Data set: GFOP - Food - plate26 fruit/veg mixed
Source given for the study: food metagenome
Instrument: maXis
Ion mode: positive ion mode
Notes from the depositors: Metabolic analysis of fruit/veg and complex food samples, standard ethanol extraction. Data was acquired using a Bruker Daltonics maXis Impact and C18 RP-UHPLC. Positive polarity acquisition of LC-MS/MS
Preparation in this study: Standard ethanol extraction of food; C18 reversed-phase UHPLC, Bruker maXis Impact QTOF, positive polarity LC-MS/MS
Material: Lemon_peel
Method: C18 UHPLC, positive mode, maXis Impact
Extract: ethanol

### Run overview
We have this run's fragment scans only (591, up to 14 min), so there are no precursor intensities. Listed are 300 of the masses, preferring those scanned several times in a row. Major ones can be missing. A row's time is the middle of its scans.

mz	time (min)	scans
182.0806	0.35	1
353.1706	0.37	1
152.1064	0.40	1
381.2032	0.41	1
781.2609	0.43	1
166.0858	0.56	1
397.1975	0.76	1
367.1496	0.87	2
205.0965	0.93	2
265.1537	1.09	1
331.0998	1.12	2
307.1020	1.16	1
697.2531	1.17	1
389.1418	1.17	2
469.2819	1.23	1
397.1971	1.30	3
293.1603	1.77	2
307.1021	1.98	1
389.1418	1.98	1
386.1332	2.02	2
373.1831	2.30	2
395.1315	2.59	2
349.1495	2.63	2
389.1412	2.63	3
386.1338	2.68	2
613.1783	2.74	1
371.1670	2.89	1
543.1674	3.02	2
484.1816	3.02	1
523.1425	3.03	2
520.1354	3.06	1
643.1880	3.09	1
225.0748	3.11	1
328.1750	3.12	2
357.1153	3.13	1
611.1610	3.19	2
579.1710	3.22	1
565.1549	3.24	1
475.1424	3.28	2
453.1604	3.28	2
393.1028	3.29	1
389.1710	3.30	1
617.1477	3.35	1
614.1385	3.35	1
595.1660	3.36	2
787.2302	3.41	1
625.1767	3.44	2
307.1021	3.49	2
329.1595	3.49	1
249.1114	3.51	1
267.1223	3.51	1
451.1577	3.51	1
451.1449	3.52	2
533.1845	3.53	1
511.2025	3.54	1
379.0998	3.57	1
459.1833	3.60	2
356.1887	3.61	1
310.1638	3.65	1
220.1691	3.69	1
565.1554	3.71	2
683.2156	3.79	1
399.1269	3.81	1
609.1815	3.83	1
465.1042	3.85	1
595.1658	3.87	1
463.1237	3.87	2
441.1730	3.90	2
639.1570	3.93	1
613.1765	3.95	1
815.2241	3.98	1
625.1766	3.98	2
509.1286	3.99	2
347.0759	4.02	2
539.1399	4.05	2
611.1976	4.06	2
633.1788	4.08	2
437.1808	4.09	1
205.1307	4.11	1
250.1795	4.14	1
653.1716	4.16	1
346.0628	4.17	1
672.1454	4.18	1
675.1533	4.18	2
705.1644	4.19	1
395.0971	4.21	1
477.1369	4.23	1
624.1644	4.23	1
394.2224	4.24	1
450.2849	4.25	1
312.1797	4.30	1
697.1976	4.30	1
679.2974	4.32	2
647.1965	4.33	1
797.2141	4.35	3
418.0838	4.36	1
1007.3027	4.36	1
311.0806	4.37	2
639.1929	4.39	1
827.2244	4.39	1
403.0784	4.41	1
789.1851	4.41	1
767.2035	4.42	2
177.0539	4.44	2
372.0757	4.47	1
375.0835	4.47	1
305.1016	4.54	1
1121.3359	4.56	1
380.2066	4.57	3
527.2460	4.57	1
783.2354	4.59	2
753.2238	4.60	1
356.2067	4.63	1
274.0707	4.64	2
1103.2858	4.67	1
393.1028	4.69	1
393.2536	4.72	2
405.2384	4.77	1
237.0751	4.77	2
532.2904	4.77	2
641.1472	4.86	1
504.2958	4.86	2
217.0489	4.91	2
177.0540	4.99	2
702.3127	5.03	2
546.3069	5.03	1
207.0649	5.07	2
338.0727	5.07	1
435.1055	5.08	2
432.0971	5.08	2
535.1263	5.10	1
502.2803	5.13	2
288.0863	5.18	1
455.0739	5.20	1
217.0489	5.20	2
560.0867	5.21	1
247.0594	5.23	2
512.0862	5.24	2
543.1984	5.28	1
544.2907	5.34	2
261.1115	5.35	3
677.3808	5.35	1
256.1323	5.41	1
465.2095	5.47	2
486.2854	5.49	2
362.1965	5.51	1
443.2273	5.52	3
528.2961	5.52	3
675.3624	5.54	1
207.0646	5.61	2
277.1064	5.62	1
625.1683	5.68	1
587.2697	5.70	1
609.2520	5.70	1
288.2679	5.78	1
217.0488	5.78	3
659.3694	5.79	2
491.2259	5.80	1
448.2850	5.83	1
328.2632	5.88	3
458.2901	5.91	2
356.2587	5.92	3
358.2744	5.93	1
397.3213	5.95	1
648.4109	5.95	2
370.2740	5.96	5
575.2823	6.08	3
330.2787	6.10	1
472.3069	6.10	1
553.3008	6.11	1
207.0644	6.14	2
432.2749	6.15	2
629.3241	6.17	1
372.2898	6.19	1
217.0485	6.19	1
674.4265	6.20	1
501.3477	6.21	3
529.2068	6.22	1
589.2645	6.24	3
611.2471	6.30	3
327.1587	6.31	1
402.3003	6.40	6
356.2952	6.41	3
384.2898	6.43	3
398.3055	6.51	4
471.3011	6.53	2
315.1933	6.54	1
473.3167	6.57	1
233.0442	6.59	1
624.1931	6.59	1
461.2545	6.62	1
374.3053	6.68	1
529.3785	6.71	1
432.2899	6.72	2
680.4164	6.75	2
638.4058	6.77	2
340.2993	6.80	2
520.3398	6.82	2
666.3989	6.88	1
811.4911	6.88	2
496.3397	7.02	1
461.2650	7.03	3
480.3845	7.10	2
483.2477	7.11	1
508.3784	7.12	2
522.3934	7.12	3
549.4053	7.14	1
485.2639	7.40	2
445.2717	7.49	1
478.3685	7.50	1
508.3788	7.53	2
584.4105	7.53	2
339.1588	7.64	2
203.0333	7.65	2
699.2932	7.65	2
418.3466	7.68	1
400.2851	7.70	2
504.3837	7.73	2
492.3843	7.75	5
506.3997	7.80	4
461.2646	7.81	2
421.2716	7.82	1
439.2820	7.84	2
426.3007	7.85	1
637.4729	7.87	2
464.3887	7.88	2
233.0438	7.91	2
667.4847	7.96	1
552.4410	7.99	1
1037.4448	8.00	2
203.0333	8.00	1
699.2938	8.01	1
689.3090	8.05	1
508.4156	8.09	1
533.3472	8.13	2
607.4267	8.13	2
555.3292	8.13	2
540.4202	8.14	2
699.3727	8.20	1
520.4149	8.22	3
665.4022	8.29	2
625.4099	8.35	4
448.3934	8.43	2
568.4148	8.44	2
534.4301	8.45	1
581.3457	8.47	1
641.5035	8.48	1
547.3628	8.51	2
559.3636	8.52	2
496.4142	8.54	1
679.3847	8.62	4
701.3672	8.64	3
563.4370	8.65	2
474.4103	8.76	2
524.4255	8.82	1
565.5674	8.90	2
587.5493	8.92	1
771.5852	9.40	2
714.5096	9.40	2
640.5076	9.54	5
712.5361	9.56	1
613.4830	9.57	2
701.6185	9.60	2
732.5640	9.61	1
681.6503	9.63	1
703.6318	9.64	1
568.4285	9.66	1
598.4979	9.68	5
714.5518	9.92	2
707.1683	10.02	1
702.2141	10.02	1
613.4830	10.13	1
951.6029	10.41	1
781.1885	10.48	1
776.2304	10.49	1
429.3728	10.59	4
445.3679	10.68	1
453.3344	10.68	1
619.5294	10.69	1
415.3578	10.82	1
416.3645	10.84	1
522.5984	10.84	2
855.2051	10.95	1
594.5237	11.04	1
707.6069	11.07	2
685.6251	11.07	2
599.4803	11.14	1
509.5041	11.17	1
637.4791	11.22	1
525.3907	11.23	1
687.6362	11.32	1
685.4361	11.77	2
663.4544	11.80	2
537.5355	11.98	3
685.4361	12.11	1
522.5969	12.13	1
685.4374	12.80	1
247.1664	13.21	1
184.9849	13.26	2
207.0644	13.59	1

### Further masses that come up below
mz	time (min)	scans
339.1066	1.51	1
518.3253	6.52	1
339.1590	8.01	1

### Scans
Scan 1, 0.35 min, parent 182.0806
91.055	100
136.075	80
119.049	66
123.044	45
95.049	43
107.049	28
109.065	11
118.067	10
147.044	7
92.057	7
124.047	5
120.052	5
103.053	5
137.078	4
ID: [M+H]+ of Tyrosine (C9H11NO3); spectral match. NC(Cc1ccc(O)cc1)C(=O)O The isomer 3-Hydroxyphenylalanine (NC(Cc1cccc(O)c1)C(=O)O) fits about as well. Class: Organic acids and derivatives > Carboxylic acids and derivatives.
Assigned peaks: 147.044: C9H7O2+; 136.075: C8H10NO+; 123.044: C7H7O2+; 119.049: C8H7O+; 109.065: C7H9O+; 107.049: C7H7O+; 103.053: C8H7+; 95.049: C6H7O+; 91.055: C7H7+

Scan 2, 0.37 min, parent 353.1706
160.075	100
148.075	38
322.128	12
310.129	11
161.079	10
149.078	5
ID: Tentatively CNCCc1c[nH]c2ccc(OC3OC(CO)C(O)C(O)C3O)cc12 or a related isomer (C17H24N2O6, [M+H]+). (p = 0.64). Class: Organooxygen compounds.
Assigned peaks: 322.128: C16H20NO6+; 310.129: C15H20NO6+; 160.075: C10H10NO+; 148.075: C9H10NO+

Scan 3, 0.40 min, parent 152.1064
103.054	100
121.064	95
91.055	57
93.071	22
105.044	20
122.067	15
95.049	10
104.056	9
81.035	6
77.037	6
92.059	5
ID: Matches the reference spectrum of N-Methyltyramine. Formula C9H13NO, ion [M+H]+, structure CNCCc1ccc(O)cc1. (Benzene and substituted derivatives).
Assigned peaks: 121.064: C8H9O+; 103.054: C8H7+; 95.049: C6H7O+; 91.055: C7H7+ benzyl/tropylium; 77.037: C6H5+ phenyl

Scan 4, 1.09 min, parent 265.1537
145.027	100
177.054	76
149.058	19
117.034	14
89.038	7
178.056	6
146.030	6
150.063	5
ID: Level 2: Feruloylputrescine | C14H20N2O3 | [M+H]+ | COc1cc(C=CC(=O)NCCCCN)ccc1O. Belongs to Phenylpropanoids and polyketides > Cinnamic acids and derivatives.
Assigned peaks: 177.054: C10H9O3+ feruloyl acylium; 149.058: C9H9O2+; 145.027: C9H5O2+; 117.034: C8H5O+; 89.038: C7H5+

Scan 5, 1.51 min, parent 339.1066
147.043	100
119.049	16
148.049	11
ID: Tentatively O=C(C=Cc1ccc(O)cc1)OC1CC(O)(C(=O)O)CC(O)C1O (C16H18O8, [M+H]+). (p = 0.51).
Assigned peaks: 147.043: C9H7O2+; 119.049: C8H7O+
Ranked candidates for C16H18O8 [M+H]+: O=C(C=Cc1ccc(O)cc1)OC1CC(O)(C(=O)O)CC(O)C1O 0.51; 4-P-Coumaroylquinic acid, O=C(C=Cc1ccc(O)cc1)OC1C(O)CC(O)(C(=O)O)CC1O 0.12; not listed 0.37

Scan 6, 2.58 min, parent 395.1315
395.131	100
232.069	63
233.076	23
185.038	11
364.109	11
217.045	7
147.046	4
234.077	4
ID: Level 2: Syringin | C17H24O9 | [M+Na]+ | COc1cc(C=CCO)cc(OC)c1OC1OC(CO)C(O)C(O)C1O A positional isomer or stereoisomer could give the same spectrum. Compound class: Organic oxygen compounds > Organooxygen compounds.
Assigned peaks: 395.131: precursor; 233.076: C11H14NaO4+; 217.045: C10H10NaO4+

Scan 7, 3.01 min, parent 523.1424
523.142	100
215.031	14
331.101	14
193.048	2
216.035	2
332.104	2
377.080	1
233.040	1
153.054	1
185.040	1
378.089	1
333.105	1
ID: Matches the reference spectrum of 6-methoxy-7-[3,4,5-trihydroxy-6-[(3,4,5-trihydroxy-6-methyloxan-2-yl)oxymethyl]oxan-2-yl]oxychromen-2-one. Formula C22H28O13, ion [M+Na]+, structure COc1cc2ccc(=O)oc2cc1OC1OC(COC2OC(C)C(O)C(O)C2O)C(O)C(O)C1O. Isomers are not excluded. Class: Phenylpropanoids and polyketides > Coumarins and derivatives.
Assigned peaks: 523.142: precursor; 377.080: C16H18NaO9+; 233.040: C10H10NaO5+; 215.031: C10H8NaO4+; 185.040: C6H10NaO5+

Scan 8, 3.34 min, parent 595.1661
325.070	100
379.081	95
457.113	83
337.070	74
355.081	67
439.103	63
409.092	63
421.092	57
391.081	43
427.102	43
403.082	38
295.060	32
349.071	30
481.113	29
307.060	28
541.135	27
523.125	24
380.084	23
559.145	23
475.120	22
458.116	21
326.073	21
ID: [M+H]+, C27H30O15, O=c1cc(-c2ccc(O)cc2)oc2c(C3OC(CO)C(O)C(O)C3O)c(O)c(C3OC(CO)C(O)C(O)C3O)c(O)c12, Vicenin 2 [level 2] The spectrum does not separate it from 5,7-dihydroxy-3-(4-hydroxyphenyl)-6,8-bis[3,4,5-trihydroxy-6-(hydroxymethyl)oxan-2-yl]chromen-4-one (O=c1c(-c2ccc(O)cc2)coc2c(C3OC(CO)C(O)C(O)C3O)c(O)c(C3OC(CO)C(O)C(O)C3O)c(O)c12). Compound class: Flavonoids.
Assigned peaks: 559.145: C27H27O13+; 541.135: C27H25O12+; 523.125: C27H23O11+; 481.113: C25H21O10+; 475.120: C23H23O11+; 457.113: C23H21O10+; 427.102: C22H19O9+; 355.081: C19H15O7+; 337.070: C19H13O6+; 325.070: C18H13O6+; 307.060: C18H11O5+; 295.060: C17H11O5+

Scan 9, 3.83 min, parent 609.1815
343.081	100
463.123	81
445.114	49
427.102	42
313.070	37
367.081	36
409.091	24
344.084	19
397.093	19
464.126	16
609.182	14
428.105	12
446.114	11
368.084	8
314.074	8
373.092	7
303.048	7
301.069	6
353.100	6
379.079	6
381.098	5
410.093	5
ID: Tentatively Diosmetin 8-C-(2''-rhamnosylglucoside), COc1ccc(-c2cc(=O)c3c(O)cc(O)c(C4OC(CO)C(O)C(O)C4OC4OC(C)C(O)C(O)C4O)c3o2)cc1O or a related isomer (C28H32O15, [M+H]+). (p = 0.52). Class: Flavonoids.
Assigned peaks: 609.182: precursor; 463.123: C22H23O11+; 427.102: C22H19O9+; 397.093: C21H17O8+; 373.092: C19H17O8+; 367.081: C20H15O7+; 353.100: C20H17O6+; 343.081: C18H15O7+; 313.070: C17H13O6+; 303.048: C15H11O7+; 301.069: C16H13O6+

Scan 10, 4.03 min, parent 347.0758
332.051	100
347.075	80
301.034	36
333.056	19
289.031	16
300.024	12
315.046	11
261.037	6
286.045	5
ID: Neutral formula C17H14O8 ([M+H]+); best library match Limocitrin, SMILES COc1cc(-c2oc3c(OC)c(O)cc(O)c3c(=O)c2O)ccc1O. Belongs to Flavonoids.
Assigned peaks: 347.075: precursor; 315.046: C16H11O7+; 301.034: C15H9O7+; 289.031: C14H9O7+

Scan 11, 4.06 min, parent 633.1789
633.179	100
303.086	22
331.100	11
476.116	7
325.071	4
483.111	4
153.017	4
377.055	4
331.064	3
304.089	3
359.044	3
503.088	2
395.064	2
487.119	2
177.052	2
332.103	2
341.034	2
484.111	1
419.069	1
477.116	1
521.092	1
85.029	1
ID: [M+Na]+ of C28H34O15; probably Neohesperidin, COc1ccc(C2CC(=O)c3c(O)cc(OC4OC(CO)C(O)C(O)C4OC4OC(C)C(O)C(O)C4O)cc3O2)cc1O or a near isomer. (p = 0.88). Class: Flavonoids.
Assigned peaks: 633.179: precursor; 487.119: C22H24NaO11+; 303.086: C16H15O6+; 177.052: C8H10NaO3+; 153.017: C7H5O4+; 85.029: C4H5O2+
Ranked candidates for C28H34O15 [M+Na]+: Neohesperidin, COc1ccc(C2CC(=O)c3c(O)cc(OC4OC(CO)C(O)C(O)C4OC4OC(C)C(O)C(O)C4O)cc3O2)cc1O 0.10; Hesperidin, COc1ccc(C2CC(=O)c3c(O)cc(OC4OC(COC5OC(C)C(O)C(O)C5O)C(O)C(O)C4O)cc3O2)cc1O 0.06; COc1cc(C2CC(=O)c3c(O)cc(OC4OC(CO)C(O)C(O)C4OC4OC(C)C(O)C(O)C4O)cc3O2)ccc1O 0.06; COc1ccc(C=CC(=O)c2c(O)cc(OC3OC(CO)C(O)C(O)C3OC3OC(C)C(O)C(O)C3O)cc2O)cc1O 0.06; Clematin, COc1cc(C2CC(=O)c3c(O)cc(OC4OC(COC5OC(C)C(O)C(O)C5O)C(O)C(O)C4O)cc3O2)ccc1O 0.04; not listed 0.68

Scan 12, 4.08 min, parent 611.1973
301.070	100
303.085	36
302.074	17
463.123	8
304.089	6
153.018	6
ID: Comes out with scan 11, and the two masses fit one molecule, C28H34O15, as [M+Na]+ there and [M+H]+ here. Going by this scan only: [M+H]+ of C28H34O15; probably Hesperidin, COc1ccc(C2CC(=O)c3c(O)cc(OC4OC(COC5OC(C)C(O)C(O)C5O)C(O)C(O)C4O)cc3O2)cc1O or a near isomer. (p = 0.88). Class: Flavonoids.
Assigned peaks: 463.123: C22H23O11+; 303.085: C16H15O6+; 301.070: C16H13O6+; 153.018: C7H5O4+
Ranked candidates for C28H34O15 [M+H]+: Hesperidin, COc1ccc(C2CC(=O)c3c(O)cc(OC4OC(COC5OC(C)C(O)C(O)C5O)C(O)C(O)C4O)cc3O2)cc1O 0.30; Neohesperidin, COc1ccc(C2CC(=O)c3c(O)cc(OC4OC(CO)C(O)C(O)C4OC4OC(C)C(O)C(O)C4O)cc3O2)cc1O 0.11; not listed 0.59

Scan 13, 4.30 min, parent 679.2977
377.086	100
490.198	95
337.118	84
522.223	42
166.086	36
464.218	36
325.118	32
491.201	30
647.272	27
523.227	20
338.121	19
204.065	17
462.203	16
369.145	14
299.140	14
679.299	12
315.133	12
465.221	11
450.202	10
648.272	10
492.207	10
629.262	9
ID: Tentatively Hv-NCC-1, COC(=O)C1C(=O)c2c([nH]c(Cc3[nH]c(C=O)c(C)c3CCO)c2C)C1c1[nH]c(CC2NC(=O)C(C(O)CO)=C2C)c(C)c1CCC(=O)O (C35H42N4O10, [M+H]+). (p = 0.67). Class: Tetrapyrroles and derivatives.
Assigned peaks: 679.299: precursor; 647.272: C34H39N4O9+; 629.262: C34H37N4O8+; 337.118: C19H17N2O4+; 315.133: C17H19N2O4+; 204.065: C11H10NO3+; 166.086: C9H12NO2+
Ranked candidates for C35H42N4O10 [M+H]+: Hv-NCC-1, COC(=O)C1C(=O)c2c([nH]c(Cc3[nH]c(C=O)c(C)c3CCO)c2C)C1c1[nH]c(CC2NC(=O)C(C(O)CO)=C2C)c(C)c1CCC(=O)O 0.67; not listed 0.33

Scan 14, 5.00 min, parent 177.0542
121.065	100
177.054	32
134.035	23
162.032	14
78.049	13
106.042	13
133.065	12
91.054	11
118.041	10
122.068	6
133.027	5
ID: herniarin, C10H8O3, [M+H]+, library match (level 2). SMILES COc1ccc2ccc(=O)oc2c1. Belongs to Phenylpropanoids and polyketides / Coumarins and derivatives.
Assigned peaks: 177.054: precursor; 133.065: C9H9O+; 133.027: C8H5O2+; 121.065: C8H9O+; 91.054: C7H7+

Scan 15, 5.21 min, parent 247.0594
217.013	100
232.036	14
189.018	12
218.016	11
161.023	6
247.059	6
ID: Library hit: Isopimpinellin; C13H10O5; [M+H]+; COc1c2ccoc2c(OC)c2oc(=O)ccc12. (Phenylpropanoids and polyketides > Coumarins and derivatives).
Assigned peaks: 247.059: precursor; 161.023: C9H5O3+

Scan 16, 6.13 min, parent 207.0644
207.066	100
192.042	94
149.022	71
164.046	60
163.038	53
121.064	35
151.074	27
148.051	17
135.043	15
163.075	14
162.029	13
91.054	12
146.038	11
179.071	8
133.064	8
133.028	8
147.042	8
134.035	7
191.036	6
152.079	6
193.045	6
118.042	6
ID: [M+H]+ of Citropten (C11H10O4); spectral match. COc1cc(OC)c2ccc(=O)oc2c1. (Phenylpropanoids and polyketides > Coumarins and derivatives).
Assigned peaks: 207.066: precursor; 179.071: C10H11O3+; 163.075: C10H11O2+; 163.038: C9H7O3+; 151.074: C9H11O2+; 149.022: C8H5O3+; 147.042: C9H7O2+; 135.043: C8H7O2+; 133.064: C9H9O+; 133.028: C8H5O2+; 121.064: C8H9O+

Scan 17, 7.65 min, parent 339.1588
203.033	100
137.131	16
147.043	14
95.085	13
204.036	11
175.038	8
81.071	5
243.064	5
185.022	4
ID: [M+H]+ of C21H22O4; probably 8-geranyloxypsoralen, CC(C)=CCCC(C)=CCOc1c2occc2cc2ccc(=O)oc12 or a near isomer. (p = 0.71). Class: Coumarins and derivatives.
Assigned peaks: 243.064: C14H11O4+; 203.033: C11H7O4+; 175.038: C10H7O3+; 147.043: C9H7O2+; 137.131: C10H17+; 95.085: C7H11+; 81.071: C6H9+
Ranked candidates for C21H22O4 [M+H]+: 8-geranyloxypsoralen, CC(C)=CCCC(C)=CCOc1c2occc2cc2ccc(=O)oc12 0.26; CC1=C(COc2c3occc3cc3ccc(=O)oc23)CC(C)(C)CC1 0.08; not listed 0.66

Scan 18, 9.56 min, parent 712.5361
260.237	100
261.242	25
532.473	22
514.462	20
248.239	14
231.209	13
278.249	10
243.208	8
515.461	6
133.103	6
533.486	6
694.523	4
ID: Tentatively the lipid HexCer 34:3;O3 (C40H73NO9, [M+H]+). (p = 0.59).
Assigned peaks: 694.523: C40H72NO8+; 532.473: C34H62NO3+; 514.462: C34H60NO2+; 260.237: C18H30N+; 243.208: C18H27+; 231.209: C17H27+

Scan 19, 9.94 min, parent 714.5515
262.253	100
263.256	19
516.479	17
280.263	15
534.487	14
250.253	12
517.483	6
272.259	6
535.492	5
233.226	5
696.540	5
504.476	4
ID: Tentatively the lipid HexCer 34:2;O3 (C40H75NO9, [M+H]+). (p = 0.53).
Assigned peaks: 696.540: C40H74NO8+; 534.487: C34H64NO3+; 516.479: C34H62NO2+; 504.476: C33H62NO2+; 280.263: C18H34NO+; 272.259: C16H34NO2+; 262.253: C18H32N+; 250.253: C17H32N+; 233.226: C17H29+

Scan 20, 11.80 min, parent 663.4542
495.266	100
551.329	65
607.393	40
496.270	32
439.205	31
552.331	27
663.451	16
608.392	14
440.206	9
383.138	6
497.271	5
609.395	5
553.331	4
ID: [M+H]+ of Tris(2,4-di-tert-butylphenyl)phosphate (C42H63O4P); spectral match. CC(C)(C)c1ccc(OP(=O)(Oc2ccc(C(C)(C)C)cc2C(C)(C)C)Oc2ccc(C(C)(C)C)cc2C(C)(C)C)c(C(C)(C)C)c1. Belongs to Organic acids and derivatives > Organic phosphoric acids and derivatives.
Assigned peaks: 663.451: precursor; 607.393: C38H56O4P+; 551.329: C34H48O4P+; 495.266: C30H40O4P+; 439.205: C26H32O4P+; 383.138: C22H24O4P+

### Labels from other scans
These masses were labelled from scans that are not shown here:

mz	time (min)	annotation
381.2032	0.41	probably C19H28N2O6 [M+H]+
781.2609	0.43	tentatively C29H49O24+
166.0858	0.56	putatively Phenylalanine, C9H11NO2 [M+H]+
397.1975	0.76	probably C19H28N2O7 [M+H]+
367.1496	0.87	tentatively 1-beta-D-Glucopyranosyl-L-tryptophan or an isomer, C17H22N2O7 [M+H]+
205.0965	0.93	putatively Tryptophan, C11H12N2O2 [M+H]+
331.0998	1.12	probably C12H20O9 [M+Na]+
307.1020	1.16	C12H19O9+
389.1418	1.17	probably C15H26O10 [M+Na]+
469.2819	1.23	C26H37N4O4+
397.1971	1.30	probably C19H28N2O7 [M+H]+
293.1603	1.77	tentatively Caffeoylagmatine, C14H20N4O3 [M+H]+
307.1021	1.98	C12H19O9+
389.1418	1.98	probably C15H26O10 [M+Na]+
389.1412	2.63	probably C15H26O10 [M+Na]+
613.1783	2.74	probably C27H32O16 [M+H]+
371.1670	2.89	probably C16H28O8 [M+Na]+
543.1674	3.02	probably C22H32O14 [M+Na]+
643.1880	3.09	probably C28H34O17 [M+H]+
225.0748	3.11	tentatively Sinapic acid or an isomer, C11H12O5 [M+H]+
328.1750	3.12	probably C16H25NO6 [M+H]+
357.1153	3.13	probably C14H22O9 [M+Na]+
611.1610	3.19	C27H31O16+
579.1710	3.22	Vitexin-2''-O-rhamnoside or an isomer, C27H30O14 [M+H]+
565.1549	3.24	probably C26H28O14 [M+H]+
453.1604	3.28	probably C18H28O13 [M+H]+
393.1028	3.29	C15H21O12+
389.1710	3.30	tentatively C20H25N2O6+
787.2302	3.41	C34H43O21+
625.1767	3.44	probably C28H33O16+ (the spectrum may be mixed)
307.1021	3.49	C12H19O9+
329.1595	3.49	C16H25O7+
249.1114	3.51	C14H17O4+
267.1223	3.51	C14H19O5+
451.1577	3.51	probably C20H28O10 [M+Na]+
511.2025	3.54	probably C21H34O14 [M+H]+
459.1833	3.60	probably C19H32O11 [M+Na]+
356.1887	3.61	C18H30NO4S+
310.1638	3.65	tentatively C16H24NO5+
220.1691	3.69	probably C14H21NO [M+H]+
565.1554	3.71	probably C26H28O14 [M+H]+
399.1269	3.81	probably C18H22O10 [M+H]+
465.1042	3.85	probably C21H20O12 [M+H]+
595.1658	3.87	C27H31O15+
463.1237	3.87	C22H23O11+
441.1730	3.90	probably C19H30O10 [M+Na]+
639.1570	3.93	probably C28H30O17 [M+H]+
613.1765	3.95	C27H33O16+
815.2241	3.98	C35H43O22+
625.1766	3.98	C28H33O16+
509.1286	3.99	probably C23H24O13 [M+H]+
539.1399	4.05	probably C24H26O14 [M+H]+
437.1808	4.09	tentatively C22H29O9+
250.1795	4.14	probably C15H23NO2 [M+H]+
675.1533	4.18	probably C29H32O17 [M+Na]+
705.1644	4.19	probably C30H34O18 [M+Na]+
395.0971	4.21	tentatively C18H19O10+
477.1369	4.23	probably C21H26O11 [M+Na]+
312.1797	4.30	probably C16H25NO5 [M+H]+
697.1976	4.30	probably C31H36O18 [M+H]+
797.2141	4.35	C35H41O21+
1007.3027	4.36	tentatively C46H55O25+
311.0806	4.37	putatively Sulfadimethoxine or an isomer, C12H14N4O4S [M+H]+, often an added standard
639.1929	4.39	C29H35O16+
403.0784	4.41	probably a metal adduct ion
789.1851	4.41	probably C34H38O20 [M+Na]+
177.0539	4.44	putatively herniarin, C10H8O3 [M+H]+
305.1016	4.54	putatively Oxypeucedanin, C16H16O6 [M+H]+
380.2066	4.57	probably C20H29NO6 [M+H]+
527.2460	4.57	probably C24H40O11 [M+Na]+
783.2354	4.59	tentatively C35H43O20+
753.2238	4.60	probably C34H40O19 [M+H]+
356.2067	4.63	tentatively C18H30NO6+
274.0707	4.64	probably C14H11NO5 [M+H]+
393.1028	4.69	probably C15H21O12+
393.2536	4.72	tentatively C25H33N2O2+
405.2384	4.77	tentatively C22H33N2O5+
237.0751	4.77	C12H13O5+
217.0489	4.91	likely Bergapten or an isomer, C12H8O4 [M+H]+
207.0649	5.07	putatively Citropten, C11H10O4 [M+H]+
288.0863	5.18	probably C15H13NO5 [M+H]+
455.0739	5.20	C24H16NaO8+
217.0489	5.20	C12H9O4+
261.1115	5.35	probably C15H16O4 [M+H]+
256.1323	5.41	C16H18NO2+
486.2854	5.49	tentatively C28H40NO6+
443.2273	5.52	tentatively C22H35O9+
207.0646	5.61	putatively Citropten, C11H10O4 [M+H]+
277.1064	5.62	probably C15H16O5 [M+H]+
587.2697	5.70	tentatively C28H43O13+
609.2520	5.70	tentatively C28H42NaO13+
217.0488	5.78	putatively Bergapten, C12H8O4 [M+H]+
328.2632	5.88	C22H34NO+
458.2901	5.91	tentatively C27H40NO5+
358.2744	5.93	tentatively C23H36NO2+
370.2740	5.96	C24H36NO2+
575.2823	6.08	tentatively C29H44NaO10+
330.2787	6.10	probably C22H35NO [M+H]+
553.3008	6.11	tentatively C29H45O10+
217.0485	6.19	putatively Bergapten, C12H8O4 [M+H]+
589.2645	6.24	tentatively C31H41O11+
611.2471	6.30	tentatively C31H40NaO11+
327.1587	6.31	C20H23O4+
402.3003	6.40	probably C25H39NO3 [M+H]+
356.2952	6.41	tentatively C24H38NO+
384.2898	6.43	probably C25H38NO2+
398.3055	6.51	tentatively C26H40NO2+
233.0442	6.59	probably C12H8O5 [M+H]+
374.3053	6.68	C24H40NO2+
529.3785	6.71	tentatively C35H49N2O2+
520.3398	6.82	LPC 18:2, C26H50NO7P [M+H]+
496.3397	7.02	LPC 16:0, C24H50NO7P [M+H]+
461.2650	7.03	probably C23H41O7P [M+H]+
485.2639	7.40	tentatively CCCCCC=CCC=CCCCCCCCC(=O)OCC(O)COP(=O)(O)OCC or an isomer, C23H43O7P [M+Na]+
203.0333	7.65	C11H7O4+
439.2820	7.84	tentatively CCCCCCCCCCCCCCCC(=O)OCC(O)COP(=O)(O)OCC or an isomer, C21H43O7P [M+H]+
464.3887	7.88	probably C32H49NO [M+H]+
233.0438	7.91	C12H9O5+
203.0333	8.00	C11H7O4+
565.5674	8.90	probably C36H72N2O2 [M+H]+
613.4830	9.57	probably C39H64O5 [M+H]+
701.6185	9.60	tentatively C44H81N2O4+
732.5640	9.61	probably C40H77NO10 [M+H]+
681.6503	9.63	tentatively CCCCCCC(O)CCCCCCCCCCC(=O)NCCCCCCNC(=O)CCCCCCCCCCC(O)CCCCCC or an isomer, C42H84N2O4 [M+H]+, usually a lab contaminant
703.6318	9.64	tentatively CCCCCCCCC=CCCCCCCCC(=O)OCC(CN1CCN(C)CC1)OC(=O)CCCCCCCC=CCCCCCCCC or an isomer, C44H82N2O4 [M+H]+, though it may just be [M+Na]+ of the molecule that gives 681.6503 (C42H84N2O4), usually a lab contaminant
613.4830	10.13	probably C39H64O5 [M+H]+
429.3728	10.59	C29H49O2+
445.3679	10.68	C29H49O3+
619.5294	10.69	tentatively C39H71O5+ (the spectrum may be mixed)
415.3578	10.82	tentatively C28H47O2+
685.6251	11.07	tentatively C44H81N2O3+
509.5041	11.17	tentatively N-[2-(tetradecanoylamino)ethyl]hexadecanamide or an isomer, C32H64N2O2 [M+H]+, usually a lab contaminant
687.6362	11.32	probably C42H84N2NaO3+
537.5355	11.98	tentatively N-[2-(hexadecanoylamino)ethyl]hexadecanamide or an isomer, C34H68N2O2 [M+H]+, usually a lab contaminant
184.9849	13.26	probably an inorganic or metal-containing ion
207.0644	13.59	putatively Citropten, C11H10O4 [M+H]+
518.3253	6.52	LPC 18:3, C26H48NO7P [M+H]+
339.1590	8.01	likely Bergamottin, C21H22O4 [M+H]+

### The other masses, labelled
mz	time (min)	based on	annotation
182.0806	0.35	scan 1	putatively Tyrosine or an isomer, C9H11NO3 [M+H]+
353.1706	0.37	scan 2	tentatively CNCCc1c[nH]c2ccc(OC3OC(CO)C(O)C(O)C3O)cc12 or an isomer, C17H24N2O6 [M+H]+
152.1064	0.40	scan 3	putatively N-Methyltyramine, C9H13NO [M+H]+
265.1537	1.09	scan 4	putatively Feruloylputrescine, C14H20N2O3 [M+H]+
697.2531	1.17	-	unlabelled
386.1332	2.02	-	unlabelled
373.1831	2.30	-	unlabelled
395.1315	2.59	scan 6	putatively Syringin or an isomer, C17H24O9 [M+Na]+
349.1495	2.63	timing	probably [M+H-H2O]+ of the molecule that gives 389.1412 (C15H26O10)
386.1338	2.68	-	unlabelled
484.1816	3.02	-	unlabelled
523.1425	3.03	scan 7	putatively 6-methoxy-7-[3,4,5-trihydroxy-6-[(3,4,5-trihydroxy-6-methyloxan-2-yl)oxymethyl]oxan-2-yl]oxychromen-2-one or an isomer, C22H28O13 [M+Na]+
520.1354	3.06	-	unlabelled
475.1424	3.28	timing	probably [M+Na]+ of the molecule that gives 453.1604 (C18H28O13)
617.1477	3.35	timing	probably [M+Na]+ of the molecule that gives 595.1660 (putatively Vicenin 2 or an isomer)
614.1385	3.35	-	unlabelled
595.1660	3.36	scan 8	putatively Vicenin 2 or an isomer, C27H30O15 [M+H]+
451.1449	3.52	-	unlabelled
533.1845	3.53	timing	probably [M+Na]+ of the molecule that gives 511.2025 (C21H34O14)
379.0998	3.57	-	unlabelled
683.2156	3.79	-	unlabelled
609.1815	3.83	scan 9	tentatively Diosmetin 8-C-(2''-rhamnosylglucoside) or an isomer, C28H32O15 [M+H]+
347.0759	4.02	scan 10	putatively Limocitrin, C17H14O8 [M+H]+
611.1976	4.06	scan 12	likely Hesperidin or an isomer, C28H34O15 [M+H]+
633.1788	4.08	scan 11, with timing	likely Neohesperidin or an isomer, C28H34O15 [M+Na]+, though it may just be [M+Na]+ of the molecule that gives 611.1976 (likely Hesperidin or an isomer)
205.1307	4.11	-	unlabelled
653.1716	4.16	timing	probably [M+H]+ of the molecule that gives 675.1533 (C29H32O17)
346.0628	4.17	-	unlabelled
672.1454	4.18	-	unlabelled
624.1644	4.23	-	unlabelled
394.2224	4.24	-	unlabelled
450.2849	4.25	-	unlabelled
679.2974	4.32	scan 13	tentatively Hv-NCC-1, C35H42N4O10 [M+H]+
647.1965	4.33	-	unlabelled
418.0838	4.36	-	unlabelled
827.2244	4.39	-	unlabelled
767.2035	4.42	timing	probably [M+H]+ of the molecule that gives 789.1851 (C34H38O20)
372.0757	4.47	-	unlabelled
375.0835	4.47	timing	probably [2M+Na]+ of the molecule that gives 177.0539 (putatively herniarin)
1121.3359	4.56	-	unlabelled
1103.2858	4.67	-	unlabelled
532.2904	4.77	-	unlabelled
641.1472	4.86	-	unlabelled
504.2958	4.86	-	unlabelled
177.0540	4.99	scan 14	putatively herniarin, C10H8O3 [M+H]+
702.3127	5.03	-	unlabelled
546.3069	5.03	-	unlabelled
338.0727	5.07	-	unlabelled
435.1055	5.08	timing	probably [2M+Na]+ of the molecule that gives 207.0649 (putatively Citropten)
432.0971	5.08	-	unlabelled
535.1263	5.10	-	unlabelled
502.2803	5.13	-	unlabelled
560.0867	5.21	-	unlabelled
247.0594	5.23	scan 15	putatively Isopimpinellin, C13H10O5 [M+H]+
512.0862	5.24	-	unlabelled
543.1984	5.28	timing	probably [2M+Na]+ of the molecule that gives 261.1115 (C15H16O4)
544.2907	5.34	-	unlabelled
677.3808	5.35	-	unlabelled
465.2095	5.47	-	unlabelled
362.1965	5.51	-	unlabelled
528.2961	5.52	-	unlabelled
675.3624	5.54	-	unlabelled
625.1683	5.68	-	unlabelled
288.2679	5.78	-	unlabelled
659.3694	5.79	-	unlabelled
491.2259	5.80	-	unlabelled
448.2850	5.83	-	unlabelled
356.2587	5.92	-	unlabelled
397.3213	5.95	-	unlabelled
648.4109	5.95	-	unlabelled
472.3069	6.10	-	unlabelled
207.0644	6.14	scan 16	putatively Citropten, C11H10O4 [M+H]+
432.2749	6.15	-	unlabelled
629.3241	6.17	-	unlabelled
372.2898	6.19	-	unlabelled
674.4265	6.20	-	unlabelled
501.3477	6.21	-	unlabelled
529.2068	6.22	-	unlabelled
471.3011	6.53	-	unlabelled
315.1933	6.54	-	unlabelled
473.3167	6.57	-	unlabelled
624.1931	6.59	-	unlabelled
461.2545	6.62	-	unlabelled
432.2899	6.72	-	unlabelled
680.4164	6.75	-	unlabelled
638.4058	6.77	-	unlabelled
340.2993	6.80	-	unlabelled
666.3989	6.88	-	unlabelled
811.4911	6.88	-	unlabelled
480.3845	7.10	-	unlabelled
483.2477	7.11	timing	probably [M+Na]+ of the molecule that gives 461.2650 (C23H41O7P)
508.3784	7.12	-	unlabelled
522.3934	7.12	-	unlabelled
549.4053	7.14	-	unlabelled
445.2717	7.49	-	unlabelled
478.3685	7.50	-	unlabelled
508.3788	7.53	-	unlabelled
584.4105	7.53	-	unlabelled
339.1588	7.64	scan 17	likely 8-geranyloxypsoralen or an isomer, C21H22O4 [M+H]+
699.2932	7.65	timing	probably [2M+Na]+ of the molecule that gives 339.1588 (likely 8-geranyloxypsoralen or an isomer)
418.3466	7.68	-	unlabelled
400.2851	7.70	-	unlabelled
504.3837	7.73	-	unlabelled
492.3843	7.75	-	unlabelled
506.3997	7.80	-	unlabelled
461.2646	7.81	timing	probably [M+Na]+ of the molecule that gives 439.2820 (tentatively CCCCCCCCCCCCCCCC(=O)OCC(O)COP(=O)(O)OCC or an isomer)
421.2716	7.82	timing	probably [M+H-H2O]+ of the molecule that gives 439.2820 (tentatively CCCCCCCCCCCCCCCC(=O)OCC(O)COP(=O)(O)OCC or an isomer)
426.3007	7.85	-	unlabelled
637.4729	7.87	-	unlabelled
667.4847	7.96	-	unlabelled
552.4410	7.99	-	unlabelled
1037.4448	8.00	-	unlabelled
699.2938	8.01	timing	probably [2M+Na]+ of the molecule that gives 339.1590 (likely Bergamottin)
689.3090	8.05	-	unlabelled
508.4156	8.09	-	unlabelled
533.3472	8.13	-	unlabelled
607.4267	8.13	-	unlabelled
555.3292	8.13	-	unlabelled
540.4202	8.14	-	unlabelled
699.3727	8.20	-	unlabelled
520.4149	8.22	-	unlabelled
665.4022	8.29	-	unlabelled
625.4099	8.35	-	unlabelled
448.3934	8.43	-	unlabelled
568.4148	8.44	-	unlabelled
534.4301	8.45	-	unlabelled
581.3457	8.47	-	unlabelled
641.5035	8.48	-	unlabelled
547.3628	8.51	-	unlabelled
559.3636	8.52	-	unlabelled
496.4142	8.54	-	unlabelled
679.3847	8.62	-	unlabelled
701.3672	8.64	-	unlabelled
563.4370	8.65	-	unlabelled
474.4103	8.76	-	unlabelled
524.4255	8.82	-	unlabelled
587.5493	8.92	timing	probably [M+Na]+ of the molecule that gives 565.5674 (C36H72N2O2)
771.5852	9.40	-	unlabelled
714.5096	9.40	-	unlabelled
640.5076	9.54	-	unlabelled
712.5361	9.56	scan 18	tentatively HexCer 34:3;O3, C40H73NO9 [M+H]+
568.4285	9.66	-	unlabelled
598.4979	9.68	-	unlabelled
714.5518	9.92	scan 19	tentatively HexCer 34:2;O3, C40H75NO9 [M+H]+
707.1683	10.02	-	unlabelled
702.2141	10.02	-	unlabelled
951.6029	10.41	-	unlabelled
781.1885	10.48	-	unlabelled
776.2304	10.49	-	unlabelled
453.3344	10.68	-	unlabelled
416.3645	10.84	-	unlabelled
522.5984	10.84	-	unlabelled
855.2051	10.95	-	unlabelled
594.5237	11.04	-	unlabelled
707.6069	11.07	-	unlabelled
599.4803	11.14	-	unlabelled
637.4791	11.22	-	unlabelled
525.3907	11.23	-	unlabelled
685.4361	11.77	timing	probably [M+Na]+ of the molecule that gives 663.4544 (putatively Tris(2,4-di-tert-butylphenyl)phosphate), usually a lab contaminant
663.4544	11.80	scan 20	putatively Tris(2,4-di-tert-butylphenyl)phosphate, C42H63O4P [M+H]+, usually a lab contaminant
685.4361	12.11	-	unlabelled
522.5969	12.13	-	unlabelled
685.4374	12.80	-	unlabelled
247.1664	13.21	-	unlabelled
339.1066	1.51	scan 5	tentatively O=C(C=Cc1ccc(O)cc1)OC1CC(O)(C(=O)O)CC(O)C1O, C16H18O8 [M+H]+

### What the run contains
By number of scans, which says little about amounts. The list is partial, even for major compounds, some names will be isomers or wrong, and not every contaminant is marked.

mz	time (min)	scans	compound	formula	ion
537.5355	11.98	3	tentatively N-[2-(hexadecanoylamino)ethyl]hexadecanamide or an isomer, usually a lab contaminant	C34H68N2O2	[M+H]+
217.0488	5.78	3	putatively Bergapten	C12H8O4	[M+H]+
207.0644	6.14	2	putatively Citropten	C11H10O4	[M+H]+
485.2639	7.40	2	tentatively CCCCCC=CCC=CCCCCCCCC(=O)OCC(O)COP(=O)(O)OCC or an isomer	C23H43O7P	[M+Na]+
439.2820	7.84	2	tentatively CCCCCCCCCCCCCCCC(=O)OCC(O)COP(=O)(O)OCC or an isomer	C21H43O7P	[M+H]+
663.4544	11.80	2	putatively Tris(2,4-di-tert-butylphenyl)phosphate, usually a lab contaminant	C42H63O4P	[M+H]+
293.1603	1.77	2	tentatively Caffeoylagmatine	C14H20N4O3	[M+H]+
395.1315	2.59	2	putatively Syringin or an isomer	C17H24O9	[M+Na]+
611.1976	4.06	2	likely Hesperidin or an isomer	C28H34O15	[M+H]+
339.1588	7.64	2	likely 8-geranyloxypsoralen or an isomer	C21H22O4	[M+H]+
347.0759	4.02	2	putatively Limocitrin	C17H14O8	[M+H]+
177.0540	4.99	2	putatively herniarin	C10H8O3	[M+H]+
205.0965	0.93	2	putatively Tryptophan	C11H12N2O2	[M+H]+
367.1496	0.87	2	tentatively 1-beta-D-Glucopyranosyl-L-tryptophan or an isomer	C17H22N2O7	[M+H]+
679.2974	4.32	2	tentatively Hv-NCC-1	C35H42N4O10	[M+H]+
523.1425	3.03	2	putatively 6-methoxy-7-[3,4,5-trihydroxy-6-[(3,4,5-trihydroxy-6-methyloxan-2-yl)oxymethyl]oxan-2-yl]oxychromen-2-one or an isomer	C22H28O13	[M+Na]+
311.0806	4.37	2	putatively Sulfadimethoxine or an isomer, often an added standard	C12H14N4O4S	[M+H]+
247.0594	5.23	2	putatively Isopimpinellin	C13H10O5	[M+H]+
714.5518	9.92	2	tentatively HexCer 34:2;O3	C40H75NO9	[M+H]+
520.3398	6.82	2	LPC 18:2	C26H50NO7P	[M+H]+
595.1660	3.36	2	putatively Vicenin 2 or an isomer	C27H30O15	[M+H]+
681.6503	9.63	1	tentatively CCCCCCC(O)CCCCCCCCCCC(=O)NCCCCCCNC(=O)CCCCCCCCCCC(O)CCCCCC or an isomer, usually a lab contaminant	C42H84N2O4	[M+H]+
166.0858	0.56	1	putatively Phenylalanine	C9H11NO2	[M+H]+
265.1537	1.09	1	putatively Feruloylputrescine	C14H20N2O3	[M+H]+
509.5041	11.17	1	tentatively N-[2-(tetradecanoylamino)ethyl]hexadecanamide or an isomer, usually a lab contaminant	C32H64N2O2	[M+H]+
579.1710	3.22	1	Vitexin-2''-O-rhamnoside or an isomer	C27H30O14	[M+H]+
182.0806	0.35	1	putatively Tyrosine or an isomer	C9H11NO3	[M+H]+
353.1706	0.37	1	tentatively CNCCc1c[nH]c2ccc(OC3OC(CO)C(O)C(O)C3O)cc12 or an isomer	C17H24N2O6	[M+H]+
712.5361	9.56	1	tentatively HexCer 34:3;O3	C40H73NO9	[M+H]+
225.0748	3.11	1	tentatively Sinapic acid or an isomer	C11H12O5	[M+H]+
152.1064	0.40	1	putatively N-Methyltyramine	C9H13NO	[M+H]+
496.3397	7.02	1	LPC 16:0	C24H50NO7P	[M+H]+
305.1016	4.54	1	putatively Oxypeucedanin	C16H16O6	[M+H]+
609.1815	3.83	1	tentatively Diosmetin 8-C-(2''-rhamnosylglucoside) or an isomer	C28H32O15	[M+H]+
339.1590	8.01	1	likely Bergamottin	C21H22O4	[M+H]+
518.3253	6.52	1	LPC 18:3	C26H48NO7P	[M+H]+
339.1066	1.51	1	tentatively O=C(C=Cc1ccc(O)cc1)OC1CC(O)(C(=O)O)CC(O)C1O	C16H18O8	[M+H]+